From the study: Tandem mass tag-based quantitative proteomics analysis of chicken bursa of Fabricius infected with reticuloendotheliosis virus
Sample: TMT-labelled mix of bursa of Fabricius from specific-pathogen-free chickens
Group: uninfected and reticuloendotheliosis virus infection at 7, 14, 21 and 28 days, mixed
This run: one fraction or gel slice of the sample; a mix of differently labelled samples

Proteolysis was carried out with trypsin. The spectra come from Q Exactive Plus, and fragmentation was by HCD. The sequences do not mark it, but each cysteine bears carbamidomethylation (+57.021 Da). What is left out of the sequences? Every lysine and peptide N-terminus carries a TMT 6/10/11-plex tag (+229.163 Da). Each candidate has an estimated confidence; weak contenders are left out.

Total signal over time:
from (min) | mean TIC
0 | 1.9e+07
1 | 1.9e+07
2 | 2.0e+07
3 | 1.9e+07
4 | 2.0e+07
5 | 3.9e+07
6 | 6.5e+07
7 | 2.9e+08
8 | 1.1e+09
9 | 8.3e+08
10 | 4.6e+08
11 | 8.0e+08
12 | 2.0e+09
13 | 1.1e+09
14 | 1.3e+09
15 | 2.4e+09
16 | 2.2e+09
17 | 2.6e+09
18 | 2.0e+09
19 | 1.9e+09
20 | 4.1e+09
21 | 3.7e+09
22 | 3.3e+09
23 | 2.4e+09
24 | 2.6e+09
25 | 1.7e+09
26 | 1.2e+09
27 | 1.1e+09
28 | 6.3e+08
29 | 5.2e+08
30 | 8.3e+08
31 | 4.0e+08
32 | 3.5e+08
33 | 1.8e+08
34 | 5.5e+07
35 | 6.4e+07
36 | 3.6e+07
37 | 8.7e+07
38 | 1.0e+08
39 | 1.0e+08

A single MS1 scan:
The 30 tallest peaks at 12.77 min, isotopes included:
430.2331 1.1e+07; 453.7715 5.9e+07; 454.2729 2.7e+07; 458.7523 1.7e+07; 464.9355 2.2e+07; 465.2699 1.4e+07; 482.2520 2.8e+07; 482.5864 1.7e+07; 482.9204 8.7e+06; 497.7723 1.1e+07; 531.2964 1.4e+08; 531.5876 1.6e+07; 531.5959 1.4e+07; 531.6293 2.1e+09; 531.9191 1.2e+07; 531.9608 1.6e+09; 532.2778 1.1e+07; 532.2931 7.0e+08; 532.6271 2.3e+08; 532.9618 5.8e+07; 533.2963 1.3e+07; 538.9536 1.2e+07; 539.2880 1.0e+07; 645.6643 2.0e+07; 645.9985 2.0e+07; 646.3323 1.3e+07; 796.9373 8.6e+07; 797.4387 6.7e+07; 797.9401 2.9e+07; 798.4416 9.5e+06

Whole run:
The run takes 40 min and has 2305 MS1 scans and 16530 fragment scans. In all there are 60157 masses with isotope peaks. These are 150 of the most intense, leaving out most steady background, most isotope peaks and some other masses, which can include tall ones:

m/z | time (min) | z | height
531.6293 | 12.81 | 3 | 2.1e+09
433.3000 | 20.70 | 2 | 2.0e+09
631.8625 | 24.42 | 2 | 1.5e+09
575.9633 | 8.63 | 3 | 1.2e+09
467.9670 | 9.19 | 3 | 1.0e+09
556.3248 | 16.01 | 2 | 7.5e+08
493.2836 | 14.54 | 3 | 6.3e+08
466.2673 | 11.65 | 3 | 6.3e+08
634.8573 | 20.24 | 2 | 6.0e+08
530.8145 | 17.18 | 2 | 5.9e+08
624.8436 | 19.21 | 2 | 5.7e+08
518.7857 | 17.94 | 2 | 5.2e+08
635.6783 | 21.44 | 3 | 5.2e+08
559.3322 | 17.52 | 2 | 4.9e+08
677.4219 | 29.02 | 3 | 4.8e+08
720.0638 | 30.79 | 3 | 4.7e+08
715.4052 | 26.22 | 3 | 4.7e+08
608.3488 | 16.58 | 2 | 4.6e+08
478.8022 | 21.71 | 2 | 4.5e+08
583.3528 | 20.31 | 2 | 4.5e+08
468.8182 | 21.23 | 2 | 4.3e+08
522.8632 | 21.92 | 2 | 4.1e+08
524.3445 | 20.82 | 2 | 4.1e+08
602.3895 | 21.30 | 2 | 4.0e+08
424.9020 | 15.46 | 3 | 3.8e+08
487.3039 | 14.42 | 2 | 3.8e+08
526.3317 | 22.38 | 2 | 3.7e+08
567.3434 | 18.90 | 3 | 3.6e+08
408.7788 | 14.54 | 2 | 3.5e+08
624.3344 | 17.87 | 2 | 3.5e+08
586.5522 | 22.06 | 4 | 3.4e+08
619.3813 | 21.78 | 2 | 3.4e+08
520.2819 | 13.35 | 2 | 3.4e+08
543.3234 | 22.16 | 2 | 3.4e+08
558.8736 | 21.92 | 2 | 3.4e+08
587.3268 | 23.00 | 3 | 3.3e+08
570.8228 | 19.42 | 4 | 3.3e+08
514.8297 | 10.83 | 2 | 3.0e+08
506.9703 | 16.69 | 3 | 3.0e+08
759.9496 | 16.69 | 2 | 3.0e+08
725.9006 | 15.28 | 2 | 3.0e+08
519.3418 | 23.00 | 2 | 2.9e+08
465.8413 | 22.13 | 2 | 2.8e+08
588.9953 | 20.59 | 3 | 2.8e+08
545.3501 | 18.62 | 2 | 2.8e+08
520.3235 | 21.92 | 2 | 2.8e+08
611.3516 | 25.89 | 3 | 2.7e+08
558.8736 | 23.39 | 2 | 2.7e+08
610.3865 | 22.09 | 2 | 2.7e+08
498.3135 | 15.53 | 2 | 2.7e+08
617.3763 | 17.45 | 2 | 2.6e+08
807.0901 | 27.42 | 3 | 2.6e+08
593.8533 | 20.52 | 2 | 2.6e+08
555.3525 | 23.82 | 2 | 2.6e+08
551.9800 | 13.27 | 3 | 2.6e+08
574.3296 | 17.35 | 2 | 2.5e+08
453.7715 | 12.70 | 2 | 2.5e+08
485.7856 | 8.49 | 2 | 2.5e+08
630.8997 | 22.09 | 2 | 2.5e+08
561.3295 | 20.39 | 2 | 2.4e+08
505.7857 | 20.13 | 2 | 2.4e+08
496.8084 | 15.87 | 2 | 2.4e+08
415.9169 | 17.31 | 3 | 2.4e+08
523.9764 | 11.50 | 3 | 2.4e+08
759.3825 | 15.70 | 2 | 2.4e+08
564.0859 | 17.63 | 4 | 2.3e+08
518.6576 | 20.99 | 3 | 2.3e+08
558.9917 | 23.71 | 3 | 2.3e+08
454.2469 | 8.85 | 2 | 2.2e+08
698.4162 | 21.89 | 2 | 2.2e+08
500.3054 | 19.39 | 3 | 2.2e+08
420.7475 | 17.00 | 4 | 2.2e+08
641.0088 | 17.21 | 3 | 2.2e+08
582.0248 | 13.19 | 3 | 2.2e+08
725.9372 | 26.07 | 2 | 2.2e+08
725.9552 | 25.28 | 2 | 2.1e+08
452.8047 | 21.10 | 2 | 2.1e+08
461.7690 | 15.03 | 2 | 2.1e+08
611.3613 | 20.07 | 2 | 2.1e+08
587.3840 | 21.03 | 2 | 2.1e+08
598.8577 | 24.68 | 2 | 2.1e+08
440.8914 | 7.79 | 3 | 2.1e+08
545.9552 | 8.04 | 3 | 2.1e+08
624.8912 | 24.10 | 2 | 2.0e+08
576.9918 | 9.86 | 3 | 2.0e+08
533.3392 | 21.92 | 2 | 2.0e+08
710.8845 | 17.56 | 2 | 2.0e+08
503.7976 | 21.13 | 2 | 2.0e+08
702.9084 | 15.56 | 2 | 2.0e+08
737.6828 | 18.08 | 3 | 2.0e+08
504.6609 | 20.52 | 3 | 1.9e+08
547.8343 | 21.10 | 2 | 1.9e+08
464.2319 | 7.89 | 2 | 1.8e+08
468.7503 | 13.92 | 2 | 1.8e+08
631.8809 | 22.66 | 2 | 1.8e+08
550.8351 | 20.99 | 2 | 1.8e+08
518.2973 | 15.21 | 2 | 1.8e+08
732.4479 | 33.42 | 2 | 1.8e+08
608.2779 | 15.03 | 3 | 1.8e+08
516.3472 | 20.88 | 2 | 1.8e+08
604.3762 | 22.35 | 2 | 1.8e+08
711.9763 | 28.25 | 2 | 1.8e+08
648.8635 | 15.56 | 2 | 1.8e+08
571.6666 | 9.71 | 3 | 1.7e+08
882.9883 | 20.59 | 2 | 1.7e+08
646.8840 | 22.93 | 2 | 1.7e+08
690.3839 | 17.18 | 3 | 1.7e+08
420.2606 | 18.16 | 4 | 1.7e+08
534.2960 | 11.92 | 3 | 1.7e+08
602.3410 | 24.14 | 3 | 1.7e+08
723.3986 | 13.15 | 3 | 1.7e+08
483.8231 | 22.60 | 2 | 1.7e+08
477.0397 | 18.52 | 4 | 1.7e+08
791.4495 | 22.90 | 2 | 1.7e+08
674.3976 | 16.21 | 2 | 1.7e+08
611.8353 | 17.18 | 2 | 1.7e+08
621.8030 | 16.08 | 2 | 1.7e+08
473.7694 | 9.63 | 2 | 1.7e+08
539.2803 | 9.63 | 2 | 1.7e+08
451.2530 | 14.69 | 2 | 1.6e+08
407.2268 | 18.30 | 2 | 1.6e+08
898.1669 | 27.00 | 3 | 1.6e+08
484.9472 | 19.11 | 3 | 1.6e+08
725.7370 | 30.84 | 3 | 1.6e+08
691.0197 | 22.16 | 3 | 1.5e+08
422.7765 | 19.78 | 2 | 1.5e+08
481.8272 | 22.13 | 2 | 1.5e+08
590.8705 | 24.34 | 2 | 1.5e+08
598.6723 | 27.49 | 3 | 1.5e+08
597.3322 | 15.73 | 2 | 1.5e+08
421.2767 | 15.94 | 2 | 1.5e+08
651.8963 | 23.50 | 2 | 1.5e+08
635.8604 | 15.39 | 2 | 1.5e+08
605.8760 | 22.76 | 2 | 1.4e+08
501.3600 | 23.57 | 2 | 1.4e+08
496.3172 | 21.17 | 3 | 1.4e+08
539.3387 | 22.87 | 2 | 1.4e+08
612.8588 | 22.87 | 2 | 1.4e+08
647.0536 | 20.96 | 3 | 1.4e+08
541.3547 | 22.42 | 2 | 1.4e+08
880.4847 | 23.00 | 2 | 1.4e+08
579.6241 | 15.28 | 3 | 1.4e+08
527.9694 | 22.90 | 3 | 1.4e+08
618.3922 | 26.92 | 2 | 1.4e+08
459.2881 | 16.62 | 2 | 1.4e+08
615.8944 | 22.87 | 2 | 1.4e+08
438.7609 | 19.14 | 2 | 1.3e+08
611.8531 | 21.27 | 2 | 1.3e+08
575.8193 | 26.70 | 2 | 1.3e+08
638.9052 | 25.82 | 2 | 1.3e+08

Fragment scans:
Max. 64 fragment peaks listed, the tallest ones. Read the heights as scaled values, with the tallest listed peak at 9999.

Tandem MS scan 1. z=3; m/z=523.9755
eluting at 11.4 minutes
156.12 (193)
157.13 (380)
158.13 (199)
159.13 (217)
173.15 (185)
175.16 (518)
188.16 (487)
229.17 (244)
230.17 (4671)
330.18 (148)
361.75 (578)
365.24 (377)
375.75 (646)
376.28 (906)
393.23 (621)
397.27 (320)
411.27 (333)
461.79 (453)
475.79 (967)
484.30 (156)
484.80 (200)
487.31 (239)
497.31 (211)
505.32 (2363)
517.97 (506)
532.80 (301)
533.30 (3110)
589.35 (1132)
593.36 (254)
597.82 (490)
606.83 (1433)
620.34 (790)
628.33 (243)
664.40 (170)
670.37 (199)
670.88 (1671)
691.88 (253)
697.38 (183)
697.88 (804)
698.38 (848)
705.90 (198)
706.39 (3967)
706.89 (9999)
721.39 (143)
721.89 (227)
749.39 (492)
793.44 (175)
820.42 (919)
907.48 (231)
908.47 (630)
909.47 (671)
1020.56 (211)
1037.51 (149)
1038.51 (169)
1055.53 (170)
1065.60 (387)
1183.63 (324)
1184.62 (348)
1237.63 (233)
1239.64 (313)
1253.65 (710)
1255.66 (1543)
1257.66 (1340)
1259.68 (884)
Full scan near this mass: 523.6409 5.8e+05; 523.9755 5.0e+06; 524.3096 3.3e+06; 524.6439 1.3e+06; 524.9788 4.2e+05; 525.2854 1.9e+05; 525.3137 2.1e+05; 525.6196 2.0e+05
Putative peptide: YKAEDEK
Posterior probability: 99%
Alternatives: none in contention
Annotated peaks:
230.17	cleaved tag
533.30	b5(2+)
505.32	y2
589.35	y6(2+)
475.79	b4(2+)
820.42	y5
376.28	y1
620.34	y3
375.75	b2(2+)
393.23	b1
517.97	p-H2O(3+)
749.39	y4
597.82	b6(2+)
1065.60	b5
365.24	a1
411.27	b3(2+)
487.31	y2-H2O

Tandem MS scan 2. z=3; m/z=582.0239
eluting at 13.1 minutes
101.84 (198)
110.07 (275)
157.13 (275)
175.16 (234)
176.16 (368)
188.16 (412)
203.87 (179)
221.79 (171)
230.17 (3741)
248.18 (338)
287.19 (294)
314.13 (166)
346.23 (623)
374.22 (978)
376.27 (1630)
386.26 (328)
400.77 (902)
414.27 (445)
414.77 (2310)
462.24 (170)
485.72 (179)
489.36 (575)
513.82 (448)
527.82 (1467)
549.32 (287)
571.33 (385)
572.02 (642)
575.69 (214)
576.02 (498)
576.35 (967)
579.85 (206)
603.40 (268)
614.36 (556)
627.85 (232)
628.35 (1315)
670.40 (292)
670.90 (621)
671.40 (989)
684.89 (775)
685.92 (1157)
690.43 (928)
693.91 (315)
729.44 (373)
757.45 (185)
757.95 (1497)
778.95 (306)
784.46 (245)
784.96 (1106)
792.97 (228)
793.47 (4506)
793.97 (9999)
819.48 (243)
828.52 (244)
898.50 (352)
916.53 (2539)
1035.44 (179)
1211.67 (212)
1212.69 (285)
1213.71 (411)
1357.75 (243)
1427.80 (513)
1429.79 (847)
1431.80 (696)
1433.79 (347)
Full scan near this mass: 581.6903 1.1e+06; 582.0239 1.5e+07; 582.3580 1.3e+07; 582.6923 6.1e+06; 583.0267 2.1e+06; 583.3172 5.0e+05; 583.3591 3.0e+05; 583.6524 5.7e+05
Putative peptide: GSPKPESNIK
Posterior probability: 99%
Alternatives: none in contention
Annotated peaks:
230.17	cleaved tag
916.53	y6
414.77	b4(2+)
376.27	y1
527.82	b6(2+)
628.35	b8(2+)
685.92	y8(2+)
374.22	b2
576.35	p-NH3(3+)
690.43	y4
684.89	b9(2+)
346.23	a2
489.36	y2
576.02	p-H2O(3+)
571.33	b7(2+)
729.44	y9(2+)
287.19	b1
603.40	y3
819.48	y5
314.13	int(PES)

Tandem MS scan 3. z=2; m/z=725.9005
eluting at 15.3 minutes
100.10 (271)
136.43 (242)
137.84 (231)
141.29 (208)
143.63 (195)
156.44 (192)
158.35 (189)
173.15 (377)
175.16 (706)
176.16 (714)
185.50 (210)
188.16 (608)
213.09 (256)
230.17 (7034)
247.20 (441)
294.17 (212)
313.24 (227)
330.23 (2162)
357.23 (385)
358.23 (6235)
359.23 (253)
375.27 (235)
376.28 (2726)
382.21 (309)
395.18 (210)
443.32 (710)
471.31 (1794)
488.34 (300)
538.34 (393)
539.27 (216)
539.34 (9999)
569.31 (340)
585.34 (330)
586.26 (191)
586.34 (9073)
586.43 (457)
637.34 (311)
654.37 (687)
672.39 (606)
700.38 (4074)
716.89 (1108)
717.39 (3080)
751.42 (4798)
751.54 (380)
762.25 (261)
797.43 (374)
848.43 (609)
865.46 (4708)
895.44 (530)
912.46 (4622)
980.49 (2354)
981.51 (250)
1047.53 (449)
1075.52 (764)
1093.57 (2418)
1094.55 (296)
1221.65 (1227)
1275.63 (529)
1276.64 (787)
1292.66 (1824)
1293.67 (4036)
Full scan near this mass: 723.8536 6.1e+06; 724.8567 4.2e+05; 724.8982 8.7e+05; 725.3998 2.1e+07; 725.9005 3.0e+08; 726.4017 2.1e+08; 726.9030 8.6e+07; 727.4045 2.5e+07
Putative peptide: QIDNPDYK
Posterior probability: 99%
Alternatives: none in contention
Annotated peaks:
539.34	y2
586.34	b3
230.17	cleaved tag
358.23	b1
751.42	y4
865.46	y5
912.46	b6
700.38	b4
717.39	p-NH3(2+)
376.28	y1
1093.57	y7
980.49	y6
330.23	a1
471.31	b2
716.89	p-H2O(2+)
1075.52	b7
443.32	a2
654.37	y3
848.43	y5-NH3
672.39	a4
895.44	b6-NH3
1047.53	a7
797.43	b5
569.31	b3-NH3
637.34	y3-NH3
213.09	int(PD)

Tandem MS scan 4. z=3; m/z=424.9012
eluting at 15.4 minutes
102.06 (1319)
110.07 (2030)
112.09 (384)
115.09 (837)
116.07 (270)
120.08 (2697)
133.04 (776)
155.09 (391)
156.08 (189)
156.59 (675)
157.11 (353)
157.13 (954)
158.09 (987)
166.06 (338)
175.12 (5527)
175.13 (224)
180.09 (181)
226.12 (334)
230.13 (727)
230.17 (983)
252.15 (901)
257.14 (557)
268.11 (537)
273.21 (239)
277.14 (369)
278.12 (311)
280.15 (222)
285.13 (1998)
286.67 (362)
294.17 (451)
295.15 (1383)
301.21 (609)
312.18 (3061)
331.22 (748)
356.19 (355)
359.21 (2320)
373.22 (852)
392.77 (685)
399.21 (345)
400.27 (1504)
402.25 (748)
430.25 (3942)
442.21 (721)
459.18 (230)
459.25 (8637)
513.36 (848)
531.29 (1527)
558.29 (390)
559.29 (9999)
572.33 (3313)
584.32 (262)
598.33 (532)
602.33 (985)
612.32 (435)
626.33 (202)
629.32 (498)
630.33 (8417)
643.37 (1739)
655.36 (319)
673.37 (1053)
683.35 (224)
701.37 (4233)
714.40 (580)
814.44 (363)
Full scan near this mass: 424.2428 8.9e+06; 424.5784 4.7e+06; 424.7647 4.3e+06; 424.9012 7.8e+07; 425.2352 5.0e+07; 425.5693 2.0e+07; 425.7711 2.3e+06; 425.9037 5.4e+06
Putative peptide: EAEAAIFHR
Posterior probability: 99%
Alternatives: none in contention
Annotated peaks:
559.29	b3
459.25	y3
630.33	b4
175.12	y1
701.37	b5
430.25	b2
572.33	y4
312.18	y2
120.08	imm. F
359.21	b1
110.07	imm. H
285.13	int(FH)
643.37	y5
531.29	a3
295.15	y2-NH3
102.06	imm. E
673.37	a5
158.09	y1-NH3
602.33	a4
230.17	cleaved tag
402.25	a2
331.22	a1
230.13	y3(2+)
442.21	y3-NH3
156.59	y2(2+)
714.40	y6
257.14	int(FH-CO)
294.17	y2-H2O
612.32	b4-H2O
112.09	imm. R-NH3
814.44	b6
286.67	y4(2+)
157.11	y1-H2O
683.35	b5-H2O
626.33	y5-NH3

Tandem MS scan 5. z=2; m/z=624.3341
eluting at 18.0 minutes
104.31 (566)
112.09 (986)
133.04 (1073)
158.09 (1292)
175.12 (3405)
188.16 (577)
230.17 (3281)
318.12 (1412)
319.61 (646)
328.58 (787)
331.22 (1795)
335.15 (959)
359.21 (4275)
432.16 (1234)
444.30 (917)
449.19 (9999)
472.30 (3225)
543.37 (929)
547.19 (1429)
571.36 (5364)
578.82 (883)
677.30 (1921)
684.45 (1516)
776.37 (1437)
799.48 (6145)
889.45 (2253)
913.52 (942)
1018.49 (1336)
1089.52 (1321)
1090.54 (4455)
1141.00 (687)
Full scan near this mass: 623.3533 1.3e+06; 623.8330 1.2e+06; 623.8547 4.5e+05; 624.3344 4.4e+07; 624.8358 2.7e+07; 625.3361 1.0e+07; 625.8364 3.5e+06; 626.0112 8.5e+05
Putative peptide: ELVLDNCR
Posterior probability: 99%
Alternatives: none in contention
Annotated peaks:
449.19	y3
799.48	b5
571.36	b3
359.21	b1
175.12	y1
230.17	cleaved tag
472.30	b2
889.45	y7
677.30	y5
331.22	a1
684.45	b4
776.37	y6
547.19	y4-NH3
318.12	y2-NH3
158.09	y1-NH3
432.16	y3-NH3
133.04	imm. C(cam)
112.09	imm. R-NH3
335.15	y2
913.52	b6
543.37	a3
444.30	a2

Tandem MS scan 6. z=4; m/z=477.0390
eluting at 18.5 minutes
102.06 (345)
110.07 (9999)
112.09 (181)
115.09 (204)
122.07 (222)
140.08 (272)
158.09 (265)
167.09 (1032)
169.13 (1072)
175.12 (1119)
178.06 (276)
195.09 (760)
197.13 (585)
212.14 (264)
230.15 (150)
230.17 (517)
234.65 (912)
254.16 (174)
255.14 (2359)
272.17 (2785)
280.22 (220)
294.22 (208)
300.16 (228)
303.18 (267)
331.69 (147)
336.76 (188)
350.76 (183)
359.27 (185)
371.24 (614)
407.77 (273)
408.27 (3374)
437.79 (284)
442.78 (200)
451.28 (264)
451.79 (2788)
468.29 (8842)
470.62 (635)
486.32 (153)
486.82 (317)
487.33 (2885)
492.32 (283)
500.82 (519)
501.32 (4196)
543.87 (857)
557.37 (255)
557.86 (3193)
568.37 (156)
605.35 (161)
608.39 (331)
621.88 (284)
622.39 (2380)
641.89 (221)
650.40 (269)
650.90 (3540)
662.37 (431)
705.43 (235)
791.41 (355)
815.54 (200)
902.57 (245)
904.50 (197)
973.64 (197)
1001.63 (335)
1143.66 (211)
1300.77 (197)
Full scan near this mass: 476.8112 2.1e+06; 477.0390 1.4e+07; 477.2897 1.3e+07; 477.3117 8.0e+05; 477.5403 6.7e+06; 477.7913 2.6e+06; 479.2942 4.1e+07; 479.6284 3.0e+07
Putative peptide: KIDSVLEGHPVPR
Posterior probability: 99%
Alternatives: none in contention
Annotated peaks:
110.07	imm. H
468.29	y4
501.32	b5(2+)
650.90	b8(2+)
408.27	b3(2+)
557.86	b6(2+)
451.79	b4(2+)
272.17	y2
622.39	b7(2+)
255.14	y2-NH3
175.12	y1
169.13	int(PV-CO)
167.09	int(GH-CO)
234.65	y4(2+)
195.09	int(GH)
371.24	y3
197.13	int(PV)
230.17	cleaved tag
662.37	y6
791.41	y7
102.06	imm. E
1001.63	b5
492.32	b5-H2O(2+)
303.18	y5(2+)
158.09	y1-NH3
902.57	b4
300.16	int(LEG)
641.89	b8-H2O(2+)
294.22	b1(2+)
442.78	b4-H2O(2+)
815.54	b3
904.50	y8
973.64	a5
1300.77	b8
350.76	b2(2+)
112.09	imm. R-NH3
254.16	y2-H2O
605.35	y5
331.69	y6(2+)

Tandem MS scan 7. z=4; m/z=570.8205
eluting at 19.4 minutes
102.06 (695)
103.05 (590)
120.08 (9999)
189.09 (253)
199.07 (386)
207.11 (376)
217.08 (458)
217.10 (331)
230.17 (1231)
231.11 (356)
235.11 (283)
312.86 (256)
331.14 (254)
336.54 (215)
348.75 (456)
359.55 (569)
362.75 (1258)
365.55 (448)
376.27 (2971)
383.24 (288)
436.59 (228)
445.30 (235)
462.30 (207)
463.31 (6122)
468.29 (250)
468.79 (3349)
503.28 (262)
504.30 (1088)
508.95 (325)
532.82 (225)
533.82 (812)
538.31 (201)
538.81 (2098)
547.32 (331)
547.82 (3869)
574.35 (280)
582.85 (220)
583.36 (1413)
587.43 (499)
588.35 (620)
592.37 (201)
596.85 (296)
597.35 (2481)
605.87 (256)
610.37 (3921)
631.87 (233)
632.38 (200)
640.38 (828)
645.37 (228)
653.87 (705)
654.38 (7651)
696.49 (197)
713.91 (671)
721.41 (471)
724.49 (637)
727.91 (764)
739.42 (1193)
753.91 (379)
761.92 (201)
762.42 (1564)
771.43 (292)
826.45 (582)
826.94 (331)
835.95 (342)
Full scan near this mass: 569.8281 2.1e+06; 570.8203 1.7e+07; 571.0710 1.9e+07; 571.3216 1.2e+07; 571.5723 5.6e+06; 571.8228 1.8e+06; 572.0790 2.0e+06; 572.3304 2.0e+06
Putative peptide: KHPDASVNFSEFSK
Posterior probability: 99%
Alternatives: none in contention
Annotated peaks:
120.08	imm. F
654.38	b8(2+)
463.31	y2
610.37	y3
547.82	b6(2+)
468.79	b4(2+)
376.27	y1
597.35	b7(2+)
538.81	b6-H2O(2+)
762.42	b10-H2O(2+)
362.75	b2(2+)
230.17	cleaved tag
739.42	y4
504.30	b5(2+)
727.91	b9(2+)
102.06	imm. E
724.49	b2
588.35	b7-H2O(2+)
826.45	y5
587.43	b1
721.41	y4-H2O
365.55	b6(3+)
207.11	int(FS-CO)
835.95	b11(2+)
826.94	b11-H2O(2+)
771.43	b10(2+)
235.11	int(FS)
312.86	b4(3+)
445.30	y2-H2O
645.37	b8-H2O(2+)
436.59	b8(3+)
336.54	b5(3+)
592.37	y3-H2O
696.49	a2

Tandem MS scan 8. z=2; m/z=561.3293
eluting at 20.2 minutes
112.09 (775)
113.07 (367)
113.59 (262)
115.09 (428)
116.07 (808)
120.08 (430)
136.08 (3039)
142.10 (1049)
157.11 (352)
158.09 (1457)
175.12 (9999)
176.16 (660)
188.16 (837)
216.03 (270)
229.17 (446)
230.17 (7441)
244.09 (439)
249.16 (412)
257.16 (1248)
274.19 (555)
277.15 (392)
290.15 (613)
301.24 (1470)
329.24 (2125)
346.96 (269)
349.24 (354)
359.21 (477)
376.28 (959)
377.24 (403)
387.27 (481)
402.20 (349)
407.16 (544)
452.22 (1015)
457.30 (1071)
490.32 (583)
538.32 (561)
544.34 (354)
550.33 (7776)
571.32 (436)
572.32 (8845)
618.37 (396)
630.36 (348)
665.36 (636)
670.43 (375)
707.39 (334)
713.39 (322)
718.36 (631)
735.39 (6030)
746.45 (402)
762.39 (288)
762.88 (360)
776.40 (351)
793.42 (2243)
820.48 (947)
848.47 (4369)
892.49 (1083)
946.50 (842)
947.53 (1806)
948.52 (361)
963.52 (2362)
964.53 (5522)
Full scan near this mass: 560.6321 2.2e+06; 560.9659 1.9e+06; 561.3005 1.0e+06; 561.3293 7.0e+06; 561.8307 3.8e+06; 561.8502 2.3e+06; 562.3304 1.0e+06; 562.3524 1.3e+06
Putative peptide: VQDYLVR
Posterior probability: 99%
Alternatives: none in contention
Annotated peaks:
175.12	y1
572.32	b3
550.33	y4
230.17	cleaved tag
735.39	b4
848.47	b5
136.08	imm. Y
793.42	y6
329.24	b1
301.24	a1
158.09	y1-NH3
257.16	y2-NH3
457.30	b2
820.48	a5
112.09	imm. R-NH3
665.36	y5
718.36	b4-NH3
274.19	y2
407.16	int(QDY)
387.27	y3
244.09	int(QD)
249.16	int(YL-CO)
277.15	int(YL)
157.11	y1-H2O
776.40	y6-NH3
707.39	a4

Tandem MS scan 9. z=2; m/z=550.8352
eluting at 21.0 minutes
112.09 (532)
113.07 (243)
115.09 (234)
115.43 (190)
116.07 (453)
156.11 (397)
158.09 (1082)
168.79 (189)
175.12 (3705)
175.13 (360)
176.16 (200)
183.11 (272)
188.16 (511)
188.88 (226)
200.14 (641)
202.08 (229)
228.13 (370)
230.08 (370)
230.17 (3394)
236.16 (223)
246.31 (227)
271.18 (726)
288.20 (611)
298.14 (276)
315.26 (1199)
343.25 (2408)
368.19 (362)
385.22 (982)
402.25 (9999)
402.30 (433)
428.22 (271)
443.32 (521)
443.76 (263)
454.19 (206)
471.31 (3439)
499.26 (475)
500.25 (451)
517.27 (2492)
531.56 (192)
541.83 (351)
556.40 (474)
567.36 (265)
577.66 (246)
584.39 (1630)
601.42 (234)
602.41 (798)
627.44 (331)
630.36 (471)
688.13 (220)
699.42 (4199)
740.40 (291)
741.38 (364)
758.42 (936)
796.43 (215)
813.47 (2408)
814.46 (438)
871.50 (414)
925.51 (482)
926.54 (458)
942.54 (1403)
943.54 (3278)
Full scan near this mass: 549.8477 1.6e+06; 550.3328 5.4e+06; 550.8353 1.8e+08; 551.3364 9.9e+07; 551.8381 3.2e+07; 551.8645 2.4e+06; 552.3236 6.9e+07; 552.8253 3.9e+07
Putative peptide: LQLN(deam)NLR
Posterior probability: 99%
Alternatives: none in contention
Annotated peaks:
402.25	y3
699.42	b4
175.12	y1
471.31	b2
230.17	cleaved tag
517.27	y4
343.25	b1
813.47	b5
584.39	b3
315.26	a1
158.09	y1-NH3
385.22	y3-NH3
758.42	y6
271.18	y2-NH3
200.14	int(NL-CO)
288.20	y2
112.09	imm. R-NH3
443.32	a2
499.26	y4-H2O
556.40	a3
630.36	y5
926.54	b6
500.25	y4-NH3
230.08	int(N(deam)N)
228.13	int(NL)
741.38	y6-NH3
541.83	p-H2O(2+)
567.36	b3-NH3
202.08	int(N(deam)N-CO)
796.43	b5-NH3

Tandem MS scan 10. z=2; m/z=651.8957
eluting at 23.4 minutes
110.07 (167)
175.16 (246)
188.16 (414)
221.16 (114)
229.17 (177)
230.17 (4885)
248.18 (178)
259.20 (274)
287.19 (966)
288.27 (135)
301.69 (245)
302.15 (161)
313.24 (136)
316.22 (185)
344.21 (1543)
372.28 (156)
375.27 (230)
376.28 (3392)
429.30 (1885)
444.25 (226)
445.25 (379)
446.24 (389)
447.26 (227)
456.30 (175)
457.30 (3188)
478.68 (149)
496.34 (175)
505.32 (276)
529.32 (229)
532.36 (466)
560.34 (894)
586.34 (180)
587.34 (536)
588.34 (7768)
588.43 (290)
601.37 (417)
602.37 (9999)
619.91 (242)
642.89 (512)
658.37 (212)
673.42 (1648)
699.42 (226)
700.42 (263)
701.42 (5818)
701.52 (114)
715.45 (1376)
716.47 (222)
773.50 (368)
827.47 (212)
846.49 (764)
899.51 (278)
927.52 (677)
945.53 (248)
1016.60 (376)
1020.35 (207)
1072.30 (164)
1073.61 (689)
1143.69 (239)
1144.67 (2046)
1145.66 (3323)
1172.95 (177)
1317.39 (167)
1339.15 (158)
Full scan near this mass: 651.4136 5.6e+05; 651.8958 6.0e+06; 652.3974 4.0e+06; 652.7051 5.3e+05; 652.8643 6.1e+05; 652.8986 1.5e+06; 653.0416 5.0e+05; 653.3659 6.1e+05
Putative peptide: GGIMIPEK
Posterior probability: 99%
Alternatives: none in contention
Annotated peaks:
602.37	y3
588.34	b4
701.42	b5
230.17	cleaved tag
376.28	y1
457.30	b3
429.30	a3
673.42	a5
344.21	b2
715.45	y4
287.19	b1
560.34	a4
846.49	y5
927.52	b7
642.89	p-H2O(2+)
1016.60	y7
505.32	y2
259.20	a1
316.22	a2
302.15	int(GIM)

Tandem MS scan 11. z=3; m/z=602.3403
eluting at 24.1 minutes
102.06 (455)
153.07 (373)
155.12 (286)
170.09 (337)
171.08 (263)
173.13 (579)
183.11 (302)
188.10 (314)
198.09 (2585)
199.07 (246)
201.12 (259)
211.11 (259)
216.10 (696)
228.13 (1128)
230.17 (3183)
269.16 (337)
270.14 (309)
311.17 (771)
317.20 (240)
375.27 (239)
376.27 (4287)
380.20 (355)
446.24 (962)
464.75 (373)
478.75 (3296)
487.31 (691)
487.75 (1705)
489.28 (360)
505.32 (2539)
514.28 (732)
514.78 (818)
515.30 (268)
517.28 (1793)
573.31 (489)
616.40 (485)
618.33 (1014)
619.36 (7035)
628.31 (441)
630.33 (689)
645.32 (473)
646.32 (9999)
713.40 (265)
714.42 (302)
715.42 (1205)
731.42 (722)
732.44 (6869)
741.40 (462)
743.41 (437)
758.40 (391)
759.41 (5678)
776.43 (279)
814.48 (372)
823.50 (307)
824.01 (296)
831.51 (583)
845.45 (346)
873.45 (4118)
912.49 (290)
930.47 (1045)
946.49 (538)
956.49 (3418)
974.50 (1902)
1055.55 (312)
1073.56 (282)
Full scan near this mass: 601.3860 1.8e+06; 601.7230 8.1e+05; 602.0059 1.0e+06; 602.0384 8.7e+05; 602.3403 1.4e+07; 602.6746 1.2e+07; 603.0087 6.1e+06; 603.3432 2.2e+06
Putative peptide: SEAELNTVLNEK
Posterior probability: 99%
Alternatives: none in contention
Annotated peaks:
646.32	b4
619.36	y3
732.44	y4
759.41	b5
376.27	y1
873.45	b6
956.49	b7-H2O
230.17	cleaved tag
198.09	int(NT-H2O)
505.32	y2
974.50	b7
517.28	b3
715.42	y4-NH3
228.13	int(LN)
618.33	a4
446.24	b2
216.10	int(NT)
487.31	y2-H2O
831.51	y5
173.13	int(TV-CO)
741.40	b5-H2O
102.06	imm. E
628.31	b4-H2O
814.48	y5-NH3
489.28	a3
845.45	a6
188.10	int(NT-CO)
1055.55	b8-H2O
183.11	int(TV-H2O)
1073.56	b8
201.12	int(TV)
317.20	b1

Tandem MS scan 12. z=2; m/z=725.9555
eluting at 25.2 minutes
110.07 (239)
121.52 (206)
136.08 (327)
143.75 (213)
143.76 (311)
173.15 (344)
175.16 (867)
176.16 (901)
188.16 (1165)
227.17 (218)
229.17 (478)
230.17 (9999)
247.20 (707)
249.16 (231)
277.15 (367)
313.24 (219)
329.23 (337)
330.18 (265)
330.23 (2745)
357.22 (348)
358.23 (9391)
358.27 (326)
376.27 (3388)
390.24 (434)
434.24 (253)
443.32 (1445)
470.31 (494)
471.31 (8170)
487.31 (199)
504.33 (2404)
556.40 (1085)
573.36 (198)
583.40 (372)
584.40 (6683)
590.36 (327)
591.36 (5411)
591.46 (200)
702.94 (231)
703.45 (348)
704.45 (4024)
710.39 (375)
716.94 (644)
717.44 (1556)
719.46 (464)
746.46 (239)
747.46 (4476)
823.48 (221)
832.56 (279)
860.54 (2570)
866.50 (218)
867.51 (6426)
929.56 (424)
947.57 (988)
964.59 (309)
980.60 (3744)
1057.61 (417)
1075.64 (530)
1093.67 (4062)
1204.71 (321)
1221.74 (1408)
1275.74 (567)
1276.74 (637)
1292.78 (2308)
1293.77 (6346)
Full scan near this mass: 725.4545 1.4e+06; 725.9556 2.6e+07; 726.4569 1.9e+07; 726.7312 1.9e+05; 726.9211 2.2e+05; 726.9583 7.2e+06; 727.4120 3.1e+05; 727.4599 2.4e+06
Putative peptide: QLIYLSQK
Posterior probability: 99%
Alternatives: none in contention
Annotated peaks:
230.17	cleaved tag
358.23	b1
471.31	b2
584.40	b3
867.51	y5
591.36	y3
747.46	b4
1093.67	y7
704.45	y4
980.60	y6
376.27	y1
330.23	a1
860.54	b5
504.33	y2
717.44	p-NH3(2+)
443.32	a2
556.40	a3
947.57	b6
716.94	p-H2O(2+)
1075.64	b7
719.46	a4
390.24	int(LIY)
929.56	b6-H2O
277.15	int(IY)
136.08	imm. Y
249.16	int(IY-CO)
227.17	int(LI)
487.31	y2-NH3
573.36	y3-H2O

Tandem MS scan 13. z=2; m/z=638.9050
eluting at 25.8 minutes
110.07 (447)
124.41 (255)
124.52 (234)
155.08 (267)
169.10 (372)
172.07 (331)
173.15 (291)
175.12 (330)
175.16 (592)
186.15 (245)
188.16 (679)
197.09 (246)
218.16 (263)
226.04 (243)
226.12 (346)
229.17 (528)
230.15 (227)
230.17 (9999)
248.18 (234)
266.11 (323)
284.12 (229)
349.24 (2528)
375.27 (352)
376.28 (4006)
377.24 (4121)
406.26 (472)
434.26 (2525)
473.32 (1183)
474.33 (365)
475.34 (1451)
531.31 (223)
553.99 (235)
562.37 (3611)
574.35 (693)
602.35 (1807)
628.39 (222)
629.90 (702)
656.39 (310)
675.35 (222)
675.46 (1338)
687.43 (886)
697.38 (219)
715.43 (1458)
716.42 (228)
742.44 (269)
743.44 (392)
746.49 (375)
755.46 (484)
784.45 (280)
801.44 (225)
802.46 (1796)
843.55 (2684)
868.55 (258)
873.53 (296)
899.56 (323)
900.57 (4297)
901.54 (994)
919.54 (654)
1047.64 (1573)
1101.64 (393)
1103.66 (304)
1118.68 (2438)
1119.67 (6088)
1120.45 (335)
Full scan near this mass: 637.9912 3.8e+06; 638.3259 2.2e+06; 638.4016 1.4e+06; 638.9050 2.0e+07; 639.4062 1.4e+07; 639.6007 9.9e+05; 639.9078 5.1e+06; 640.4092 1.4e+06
Putative peptide: FGPALSVK
Posterior probability: 99%
Alternatives: none in contention
Annotated peaks:
230.17	cleaved tag
900.57	y7
377.24	b1
376.28	y1
562.37	y3
843.55	y6
349.24	a1
434.26	b2
602.35	b4
802.46	b6
715.43	b5
475.34	y2
675.46	y4
901.54	b7
687.43	a5
629.90	p-H2O(2+)
574.35	a4
406.26	a2
746.49	y5
169.10	int(PA)
226.12	int(GPA)
784.45	b6-H2O
155.08	int(GP)
531.31	b3

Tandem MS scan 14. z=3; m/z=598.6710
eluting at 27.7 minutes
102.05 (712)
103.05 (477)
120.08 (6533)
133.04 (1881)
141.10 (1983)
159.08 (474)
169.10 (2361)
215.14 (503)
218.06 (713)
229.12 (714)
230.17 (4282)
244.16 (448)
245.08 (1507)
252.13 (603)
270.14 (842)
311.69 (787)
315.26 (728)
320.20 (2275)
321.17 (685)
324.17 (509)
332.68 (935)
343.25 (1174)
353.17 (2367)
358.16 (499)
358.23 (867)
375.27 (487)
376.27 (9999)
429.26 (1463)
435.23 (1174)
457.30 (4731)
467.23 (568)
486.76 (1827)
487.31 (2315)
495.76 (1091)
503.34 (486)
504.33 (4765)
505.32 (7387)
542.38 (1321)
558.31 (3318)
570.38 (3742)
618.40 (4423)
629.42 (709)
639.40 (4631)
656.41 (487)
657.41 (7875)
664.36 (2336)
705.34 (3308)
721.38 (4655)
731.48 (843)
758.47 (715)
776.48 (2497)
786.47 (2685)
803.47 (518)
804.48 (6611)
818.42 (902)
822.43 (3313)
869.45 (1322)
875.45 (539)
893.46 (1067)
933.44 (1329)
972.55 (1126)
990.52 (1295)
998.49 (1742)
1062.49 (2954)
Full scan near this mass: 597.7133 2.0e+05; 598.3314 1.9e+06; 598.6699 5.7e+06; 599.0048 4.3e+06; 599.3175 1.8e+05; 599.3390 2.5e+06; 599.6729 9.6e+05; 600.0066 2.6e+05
Putative peptide: LNISFPATGCQK
Posterior probability: 99%
Alternatives: none in contention
Annotated peaks:
376.27	y1
657.41	b4
804.48	b5
120.08	imm. F
504.33	y2
457.30	b2
721.38	y4
639.40	b4-H2O
230.17	cleaved tag
570.38	b3
822.43	y5
786.47	b5-H2O
776.48	a5
169.10	int(PA)
664.36	y3
487.31	y2-NH3
141.10	int(PA-CO)
133.04	imm. C(cam)
486.76	y7-H2O(2+)
542.38	a3
990.52	y7
343.25	b1
495.76	y7(2+)
893.46	y6
332.68	y3(2+)
270.14	int(PAT)
315.26	a1
218.06	int(GC)
252.13	int(PAT-H2O)
875.45	y6-H2O
324.17	y3-NH3(2+)
159.08	int(TG)
244.16	y2-NH3(2+)

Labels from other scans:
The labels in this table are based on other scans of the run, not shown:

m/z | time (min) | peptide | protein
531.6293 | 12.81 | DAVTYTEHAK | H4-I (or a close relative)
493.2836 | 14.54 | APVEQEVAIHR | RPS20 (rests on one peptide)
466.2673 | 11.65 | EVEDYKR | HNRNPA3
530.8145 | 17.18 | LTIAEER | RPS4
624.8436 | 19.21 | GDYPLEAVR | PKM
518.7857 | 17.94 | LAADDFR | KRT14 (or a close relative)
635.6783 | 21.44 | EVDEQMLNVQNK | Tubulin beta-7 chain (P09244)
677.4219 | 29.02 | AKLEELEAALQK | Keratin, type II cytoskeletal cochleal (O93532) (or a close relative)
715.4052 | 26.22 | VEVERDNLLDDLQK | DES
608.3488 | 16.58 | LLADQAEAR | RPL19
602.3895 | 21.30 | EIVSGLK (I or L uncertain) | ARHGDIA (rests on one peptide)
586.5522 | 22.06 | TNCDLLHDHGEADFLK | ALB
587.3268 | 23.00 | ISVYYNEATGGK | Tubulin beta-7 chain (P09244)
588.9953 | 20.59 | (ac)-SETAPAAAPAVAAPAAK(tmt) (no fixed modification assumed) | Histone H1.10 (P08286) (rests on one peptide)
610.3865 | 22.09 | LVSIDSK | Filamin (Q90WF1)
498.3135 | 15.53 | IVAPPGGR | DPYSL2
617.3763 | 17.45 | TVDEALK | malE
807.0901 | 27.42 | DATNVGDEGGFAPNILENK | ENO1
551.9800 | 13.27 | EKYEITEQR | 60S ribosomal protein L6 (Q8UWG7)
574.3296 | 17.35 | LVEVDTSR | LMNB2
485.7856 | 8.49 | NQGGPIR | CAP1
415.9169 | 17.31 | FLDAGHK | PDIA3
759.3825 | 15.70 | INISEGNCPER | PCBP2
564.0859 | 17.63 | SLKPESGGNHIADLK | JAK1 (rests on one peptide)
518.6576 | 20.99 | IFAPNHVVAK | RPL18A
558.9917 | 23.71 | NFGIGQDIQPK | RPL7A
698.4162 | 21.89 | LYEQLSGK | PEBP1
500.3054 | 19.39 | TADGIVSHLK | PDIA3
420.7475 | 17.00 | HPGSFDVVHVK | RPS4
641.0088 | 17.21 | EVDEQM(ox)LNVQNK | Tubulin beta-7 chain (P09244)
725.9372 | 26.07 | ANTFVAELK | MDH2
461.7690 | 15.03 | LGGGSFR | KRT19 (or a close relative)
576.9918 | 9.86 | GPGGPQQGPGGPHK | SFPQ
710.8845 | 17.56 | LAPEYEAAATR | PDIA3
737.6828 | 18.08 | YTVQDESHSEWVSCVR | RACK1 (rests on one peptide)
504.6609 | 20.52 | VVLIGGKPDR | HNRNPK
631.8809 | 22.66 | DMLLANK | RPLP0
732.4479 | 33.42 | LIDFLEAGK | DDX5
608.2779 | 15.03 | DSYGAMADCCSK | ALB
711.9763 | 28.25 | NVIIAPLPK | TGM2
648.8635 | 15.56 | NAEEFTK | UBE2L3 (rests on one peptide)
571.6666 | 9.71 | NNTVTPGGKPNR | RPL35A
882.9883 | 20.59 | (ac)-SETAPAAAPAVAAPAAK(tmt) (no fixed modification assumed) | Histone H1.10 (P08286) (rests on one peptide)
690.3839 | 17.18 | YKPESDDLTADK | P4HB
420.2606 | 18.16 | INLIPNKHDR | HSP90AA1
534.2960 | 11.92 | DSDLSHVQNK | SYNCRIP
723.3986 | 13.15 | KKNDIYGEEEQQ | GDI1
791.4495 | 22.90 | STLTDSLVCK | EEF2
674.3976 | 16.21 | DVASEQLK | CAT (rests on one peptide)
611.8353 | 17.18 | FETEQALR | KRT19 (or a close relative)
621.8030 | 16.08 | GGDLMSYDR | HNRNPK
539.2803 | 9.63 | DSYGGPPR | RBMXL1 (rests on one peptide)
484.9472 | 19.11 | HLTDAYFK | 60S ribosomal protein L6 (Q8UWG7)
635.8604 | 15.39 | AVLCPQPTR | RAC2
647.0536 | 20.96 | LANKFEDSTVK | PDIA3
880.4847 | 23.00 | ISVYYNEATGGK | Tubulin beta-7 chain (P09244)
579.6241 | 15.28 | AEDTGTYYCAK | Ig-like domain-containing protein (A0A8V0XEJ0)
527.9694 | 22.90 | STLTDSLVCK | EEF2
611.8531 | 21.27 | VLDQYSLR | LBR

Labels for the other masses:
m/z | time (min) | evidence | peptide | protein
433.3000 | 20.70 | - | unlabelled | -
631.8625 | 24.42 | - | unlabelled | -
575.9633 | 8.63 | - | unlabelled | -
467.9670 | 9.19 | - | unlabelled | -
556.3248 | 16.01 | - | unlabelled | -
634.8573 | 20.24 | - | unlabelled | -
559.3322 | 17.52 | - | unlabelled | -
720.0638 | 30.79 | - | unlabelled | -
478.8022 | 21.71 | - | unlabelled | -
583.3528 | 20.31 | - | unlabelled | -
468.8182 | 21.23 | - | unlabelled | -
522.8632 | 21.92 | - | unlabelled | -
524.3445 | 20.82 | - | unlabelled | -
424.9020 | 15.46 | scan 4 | EAEAAIFHR | a variant or close relative of PKM
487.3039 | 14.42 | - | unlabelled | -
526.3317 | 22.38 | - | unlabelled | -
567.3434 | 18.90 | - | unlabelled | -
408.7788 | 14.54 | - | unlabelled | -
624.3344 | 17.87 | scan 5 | ELVLDNCR | ANP32A
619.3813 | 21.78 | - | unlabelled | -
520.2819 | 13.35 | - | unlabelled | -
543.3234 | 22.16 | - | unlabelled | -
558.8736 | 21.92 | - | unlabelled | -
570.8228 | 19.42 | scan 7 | KHPDASVNFSEFSK | HMGB1
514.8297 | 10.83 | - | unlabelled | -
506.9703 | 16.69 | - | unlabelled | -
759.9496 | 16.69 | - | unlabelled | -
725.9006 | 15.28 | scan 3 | QIDNPDYK | Calreticulin (Q6EE32)
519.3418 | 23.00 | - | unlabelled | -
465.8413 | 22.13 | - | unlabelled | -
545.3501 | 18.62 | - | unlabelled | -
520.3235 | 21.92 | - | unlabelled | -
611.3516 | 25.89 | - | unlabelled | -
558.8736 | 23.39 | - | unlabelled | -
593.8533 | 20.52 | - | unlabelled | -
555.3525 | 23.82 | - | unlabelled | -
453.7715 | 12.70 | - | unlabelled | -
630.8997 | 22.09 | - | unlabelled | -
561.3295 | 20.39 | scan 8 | VQDYLVR | GTPBP1
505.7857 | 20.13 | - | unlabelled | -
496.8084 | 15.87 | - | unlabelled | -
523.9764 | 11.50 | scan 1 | YKAEDEK | HSPA8
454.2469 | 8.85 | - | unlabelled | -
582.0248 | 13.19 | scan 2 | GSPKPESNIK | LSP1P1
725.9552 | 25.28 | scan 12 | QLIYLSQK | ALB
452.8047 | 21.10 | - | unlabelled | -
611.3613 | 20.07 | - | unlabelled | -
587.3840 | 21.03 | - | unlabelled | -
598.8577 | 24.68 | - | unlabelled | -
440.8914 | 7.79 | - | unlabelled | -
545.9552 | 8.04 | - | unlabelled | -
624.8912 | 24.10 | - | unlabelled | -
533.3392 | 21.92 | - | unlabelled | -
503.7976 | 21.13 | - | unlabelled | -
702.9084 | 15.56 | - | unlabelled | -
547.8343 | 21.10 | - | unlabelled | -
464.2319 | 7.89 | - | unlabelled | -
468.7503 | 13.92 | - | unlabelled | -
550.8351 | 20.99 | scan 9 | LQLN(deam)NLR | Ig-like domain-containing protein (A0A8V0XLK0)
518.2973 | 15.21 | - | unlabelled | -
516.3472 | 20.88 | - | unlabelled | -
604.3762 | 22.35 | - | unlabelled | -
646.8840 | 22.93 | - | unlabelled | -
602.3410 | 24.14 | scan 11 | SEAELNTVLNEK | LMNB2
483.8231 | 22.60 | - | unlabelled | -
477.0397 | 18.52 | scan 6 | KIDSVLEGHPVPR | TKT
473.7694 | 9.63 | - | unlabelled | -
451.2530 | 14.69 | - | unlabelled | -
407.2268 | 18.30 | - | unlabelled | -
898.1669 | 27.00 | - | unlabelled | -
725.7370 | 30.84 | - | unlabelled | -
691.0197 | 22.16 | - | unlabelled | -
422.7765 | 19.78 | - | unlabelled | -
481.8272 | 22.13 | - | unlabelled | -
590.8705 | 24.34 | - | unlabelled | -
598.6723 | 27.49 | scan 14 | LNISFPATGCQK | RPS6
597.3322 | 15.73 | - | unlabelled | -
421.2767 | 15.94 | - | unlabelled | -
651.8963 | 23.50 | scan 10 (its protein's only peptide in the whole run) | GGIMIPEK | HSPE1 (rests on one peptide)
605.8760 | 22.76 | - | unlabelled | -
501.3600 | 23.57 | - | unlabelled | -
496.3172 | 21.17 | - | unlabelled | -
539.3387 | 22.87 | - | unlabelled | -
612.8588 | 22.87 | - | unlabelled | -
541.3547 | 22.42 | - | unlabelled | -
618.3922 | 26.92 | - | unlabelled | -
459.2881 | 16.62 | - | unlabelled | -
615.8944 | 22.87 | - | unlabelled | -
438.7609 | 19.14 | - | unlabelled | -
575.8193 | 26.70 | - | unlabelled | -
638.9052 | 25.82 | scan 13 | FGPALSVK | PABPC1

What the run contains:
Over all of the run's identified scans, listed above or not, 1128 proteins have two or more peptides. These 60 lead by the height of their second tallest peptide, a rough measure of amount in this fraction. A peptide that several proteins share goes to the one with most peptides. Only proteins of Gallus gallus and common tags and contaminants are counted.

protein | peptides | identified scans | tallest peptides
Pyruvate kinase PKM (PKM, P00548) | 7 | 22 | 5.7e+08 3.8e+08 3.6e+08
Tubulin beta-7 chain (P09244) | 12 | 57 | 5.2e+08 3.3e+08 5.7e+07
Poly(rC) binding protein 2 (PCBP2, A0A8V1A118) | 3 | 8 | 4.3e+08 2.4e+08 1.5e+07
Protein disulfide-isomerase A3 (PDIA3, Q8JG64) | 8 | 19 | 2.4e+08 2.2e+08 2.0e+08
Small ribosomal subunit protein eS4 (RPS4, P47836) | 3 | 4 | 5.9e+08 2.2e+08 1.9e+06
Albumin (ALB, P19121) | 10 | 32 | 3.4e+08 2.1e+08 1.8e+08
Ig-like domain-containing protein (A0A8V0XLK0) | 3 | 5 | 2.0e+08 1.8e+08 2.1e+05
Elongation factor 2 (EEF2, Q90705) | 8 | 21 | 1.8e+08 1.7e+08 1.2e+08
Heat shock protein HSP 90-alpha (HSP90AA1, P11501) | 10 | 20 | 2.2e+08 1.7e+08 1.1e+08
Lamin-B2 (LMNB2, P14732) | 5 | 10 | 2.5e+08 1.7e+08 2.3e+07
Keratin, type I cytoskeletal 19 (KRT19, O93256) | 6 | 8 | 2.1e+08 1.7e+08 4.2e+07
Heterogeneous nuclear ribonucleoprotein K (HNRNPK, Q5ZIQ3) | 2 | 6 | 1.9e+08 1.7e+08
60S ribosomal protein L6 (Q8UWG7) | 2 | 4 | 2.6e+08 1.6e+08
Non-POU domain-containing octamer-binding protein (NONO, A0A8V0YZ19) | 4 | 15 | 4.2e+08 1.3e+08 3.4e+07
Clathrin heavy chain (CLTC, A0A8V1ABS2) | 5 | 9 | 1.4e+08 1.2e+08 1.7e+07
Heat shock cognate 71 kDa protein (HSPA8, O73885) | 6 | 18 | 2.4e+08 1.1e+08 3.8e+07
Protein disulfide-isomerase A4 (PDIA4, A0A8V0XTG7) | 3 | 6 | 1.0e+08 9.8e+07 2.6e+05
Ribosomal protein S11 (RPS11, A0A8V0X317) | 4 | 5 | 4.0e+08 8.6e+07 2.7e+06
Far upstream element-binding protein 2 (KHSRP, Q8UVD9) | 4 | 4 | 1.0e+08 8.5e+07 1.5e+07
Large ribosomal subunit protein uL3 (RCJMB04_14e22, Q5ZJZ2) | 3 | 6 | 1.1e+08 7.0e+07 7.6e+05
Myosin-11 (MYH11, P10587) | 12 | 23 | 7.0e+07 6.5e+07 2.9e+07
Nucleoside diphosphate kinase (O57535) | 2 | 8 | 2.7e+08 6.1e+07
Vimentin (VIM, P09654) | 5 | 6 | 6.5e+07 5.8e+07 2.0e+07
Myosin-9 (MYH9, P14105) | 13 | 25 | 1.0e+08 5.6e+07 4.7e+07
Collagen alpha-3(VI) chain (COL6A3, P15989) | 11 | 17 | 1.2e+08 5.6e+07 4.4e+07
Actin related protein 2/3 complex subunit 1B (ARPC1B, A0A8V0ZJA4) | 2 | 5 | 6.0e+07 5.5e+07
Filamin (Q90WF1) | 13 | 19 | 2.7e+08 5.4e+07 4.6e+07
Talin-1 (TLN1, P54939) | 12 | 17 | 1.1e+08 5.3e+07 3.3e+07
Protein-glutamine gamma-glutamyltransferase 2 (TGM2, Q01841) | 6 | 13 | 1.8e+08 5.2e+07 5.1e+07
Small ribosomal subunit protein eS6 (RPS6, P47838) | 3 | 13 | 1.5e+08 5.2e+07 1.1e+06
Histone-binding protein RBBP4 (RBBP4, Q9W7I5) | 4 | 6 | 8.7e+07 5.1e+07 1.2e+06
Delta(14)-sterol reductase LBR (LBR, P23913) | 4 | 6 | 1.3e+08 5.1e+07 8.7e+06
Ovotransferrin (P02789) | 11 | 13 | 1.2e+08 5.0e+07 1.2e+07
Dihydropyrimidinase-related protein 2 (DPYSL2, Q90635) | 3 | 8 | 2.7e+08 5.0e+07 3.4e+07
Matrin-3 (MATR3, A0A8V0XTL6) | 6 | 9 | 1.1e+08 4.8e+07 1.8e+07
Acidic leucine-rich nuclear phosphoprotein 32 family member (ANP32A, A0A8V0Z1K7) | 6 | 8 | 3.5e+08 4.6e+07 1.1e+07
WD repeat-containing protein 1 (WDR1, O93277) | 4 | 7 | 8.9e+07 4.4e+07 1.4e+07
Small ribosomal subunit protein eS1 (RPS3A, A0A8V0XXX0) | 2 | 2 | 6.7e+07 4.4e+07
Heterogeneous nuclear ribonucleoprotein A3 (HNRNPA3, A0A8V0ZQZ3) | 4 | 9 | 6.3e+08 4.3e+07 3.0e+07
Calpain-1 catalytic subunit (O42133) | 6 | 7 | 5.6e+07 4.3e+07 1.2e+07
Heterochromatin protein 1-binding protein 3 (HP1BP3, Q5ZM33) | 5 | 6 | 1.1e+08 4.3e+07 8.4e+06
Far upstream element-binding protein 1 (FUBP1, A0A8V0ZP79) | 4 | 6 | 8.8e+07 4.3e+07 6.7e+06
Non-selective voltage-gated ion channel VDAC2 (VDAC2, A0A8V0ZV58) | 4 | 7 | 9.8e+07 4.2e+07 1.9e+06
Cold shock domain-containing protein E1 (CSDE1, A0A8V0ZY56) | 5 | 6 | 4.9e+07 4.0e+07 6.6e+06
DNA topoisomerase 2-alpha (TOP2A, O42130) | 8 | 13 | 5.8e+07 3.8e+07 1.1e+07
Alpha-actinin-1 (ACTN1, P05094) | 6 | 10 | 4.2e+07 3.8e+07 2.2e+06
Polyadenylate-binding protein (PABPC1, A0A8V0YD15) | 5 | 8 | 1.3e+08 3.8e+07 1.9e+07
Sodium/potassium-transporting ATPase subunit alpha-1 (ATP1A1, P09572) | 4 | 7 | 5.1e+07 3.7e+07 4.0e+05
Aspartate--tRNA ligase, cytoplasmic (RCJMB04_16g5, Q5ZJQ5) | 2 | 3 | 5.7e+07 3.7e+07
Proliferation-associated protein 2G4 (PA2G4, A0A1D5P7C6) | 7 | 9 | 9.8e+07 3.5e+07 4.6e+06
Calreticulin (Q6EE32) | 8 | 15 | 3.0e+08 3.4e+07 2.6e+07
Heparin binding growth factor (HDGF, A0A8V1AE27) | 5 | 8 | 5.4e+07 3.4e+07 2.5e+06
Eukaryotic translation initiation factor 4H (EIF4H, A0A8V1ANP9) | 2 | 4 | 7.7e+07 3.4e+07
Vigilin (HDLBP, P81021) | 5 | 10 | 3.6e+07 3.3e+07 1.9e+07
Heterogeneous nuclear ribonucleoprotein R (HNRNPR, A0A8V0YGA1) | 5 | 10 | 1.2e+08 3.3e+07 1.1e+07
Lymphocyte cytosolic protein 1 (LCP1, A0A8V0XLM7) | 5 | 8 | 7.6e+07 3.3e+07 2.2e+07
Nucleoporin 210 (NUP210, A0A8V1AEA5) | 6 | 7 | 3.4e+07 3.3e+07 8.3e+06
Periostin (POSTN, A0A3Q2U321) | 4 | 6 | 5.6e+07 3.3e+07 2.1e+07
DNA replication licensing factor MCM4 (MCM4, E1C2U4) | 6 | 9 | 3.4e+07 3.2e+07 2.4e+07
Actin-related protein 2 (ACTR2, P53488) | 4 | 7 | 8.2e+07 3.2e+07 6.6e+06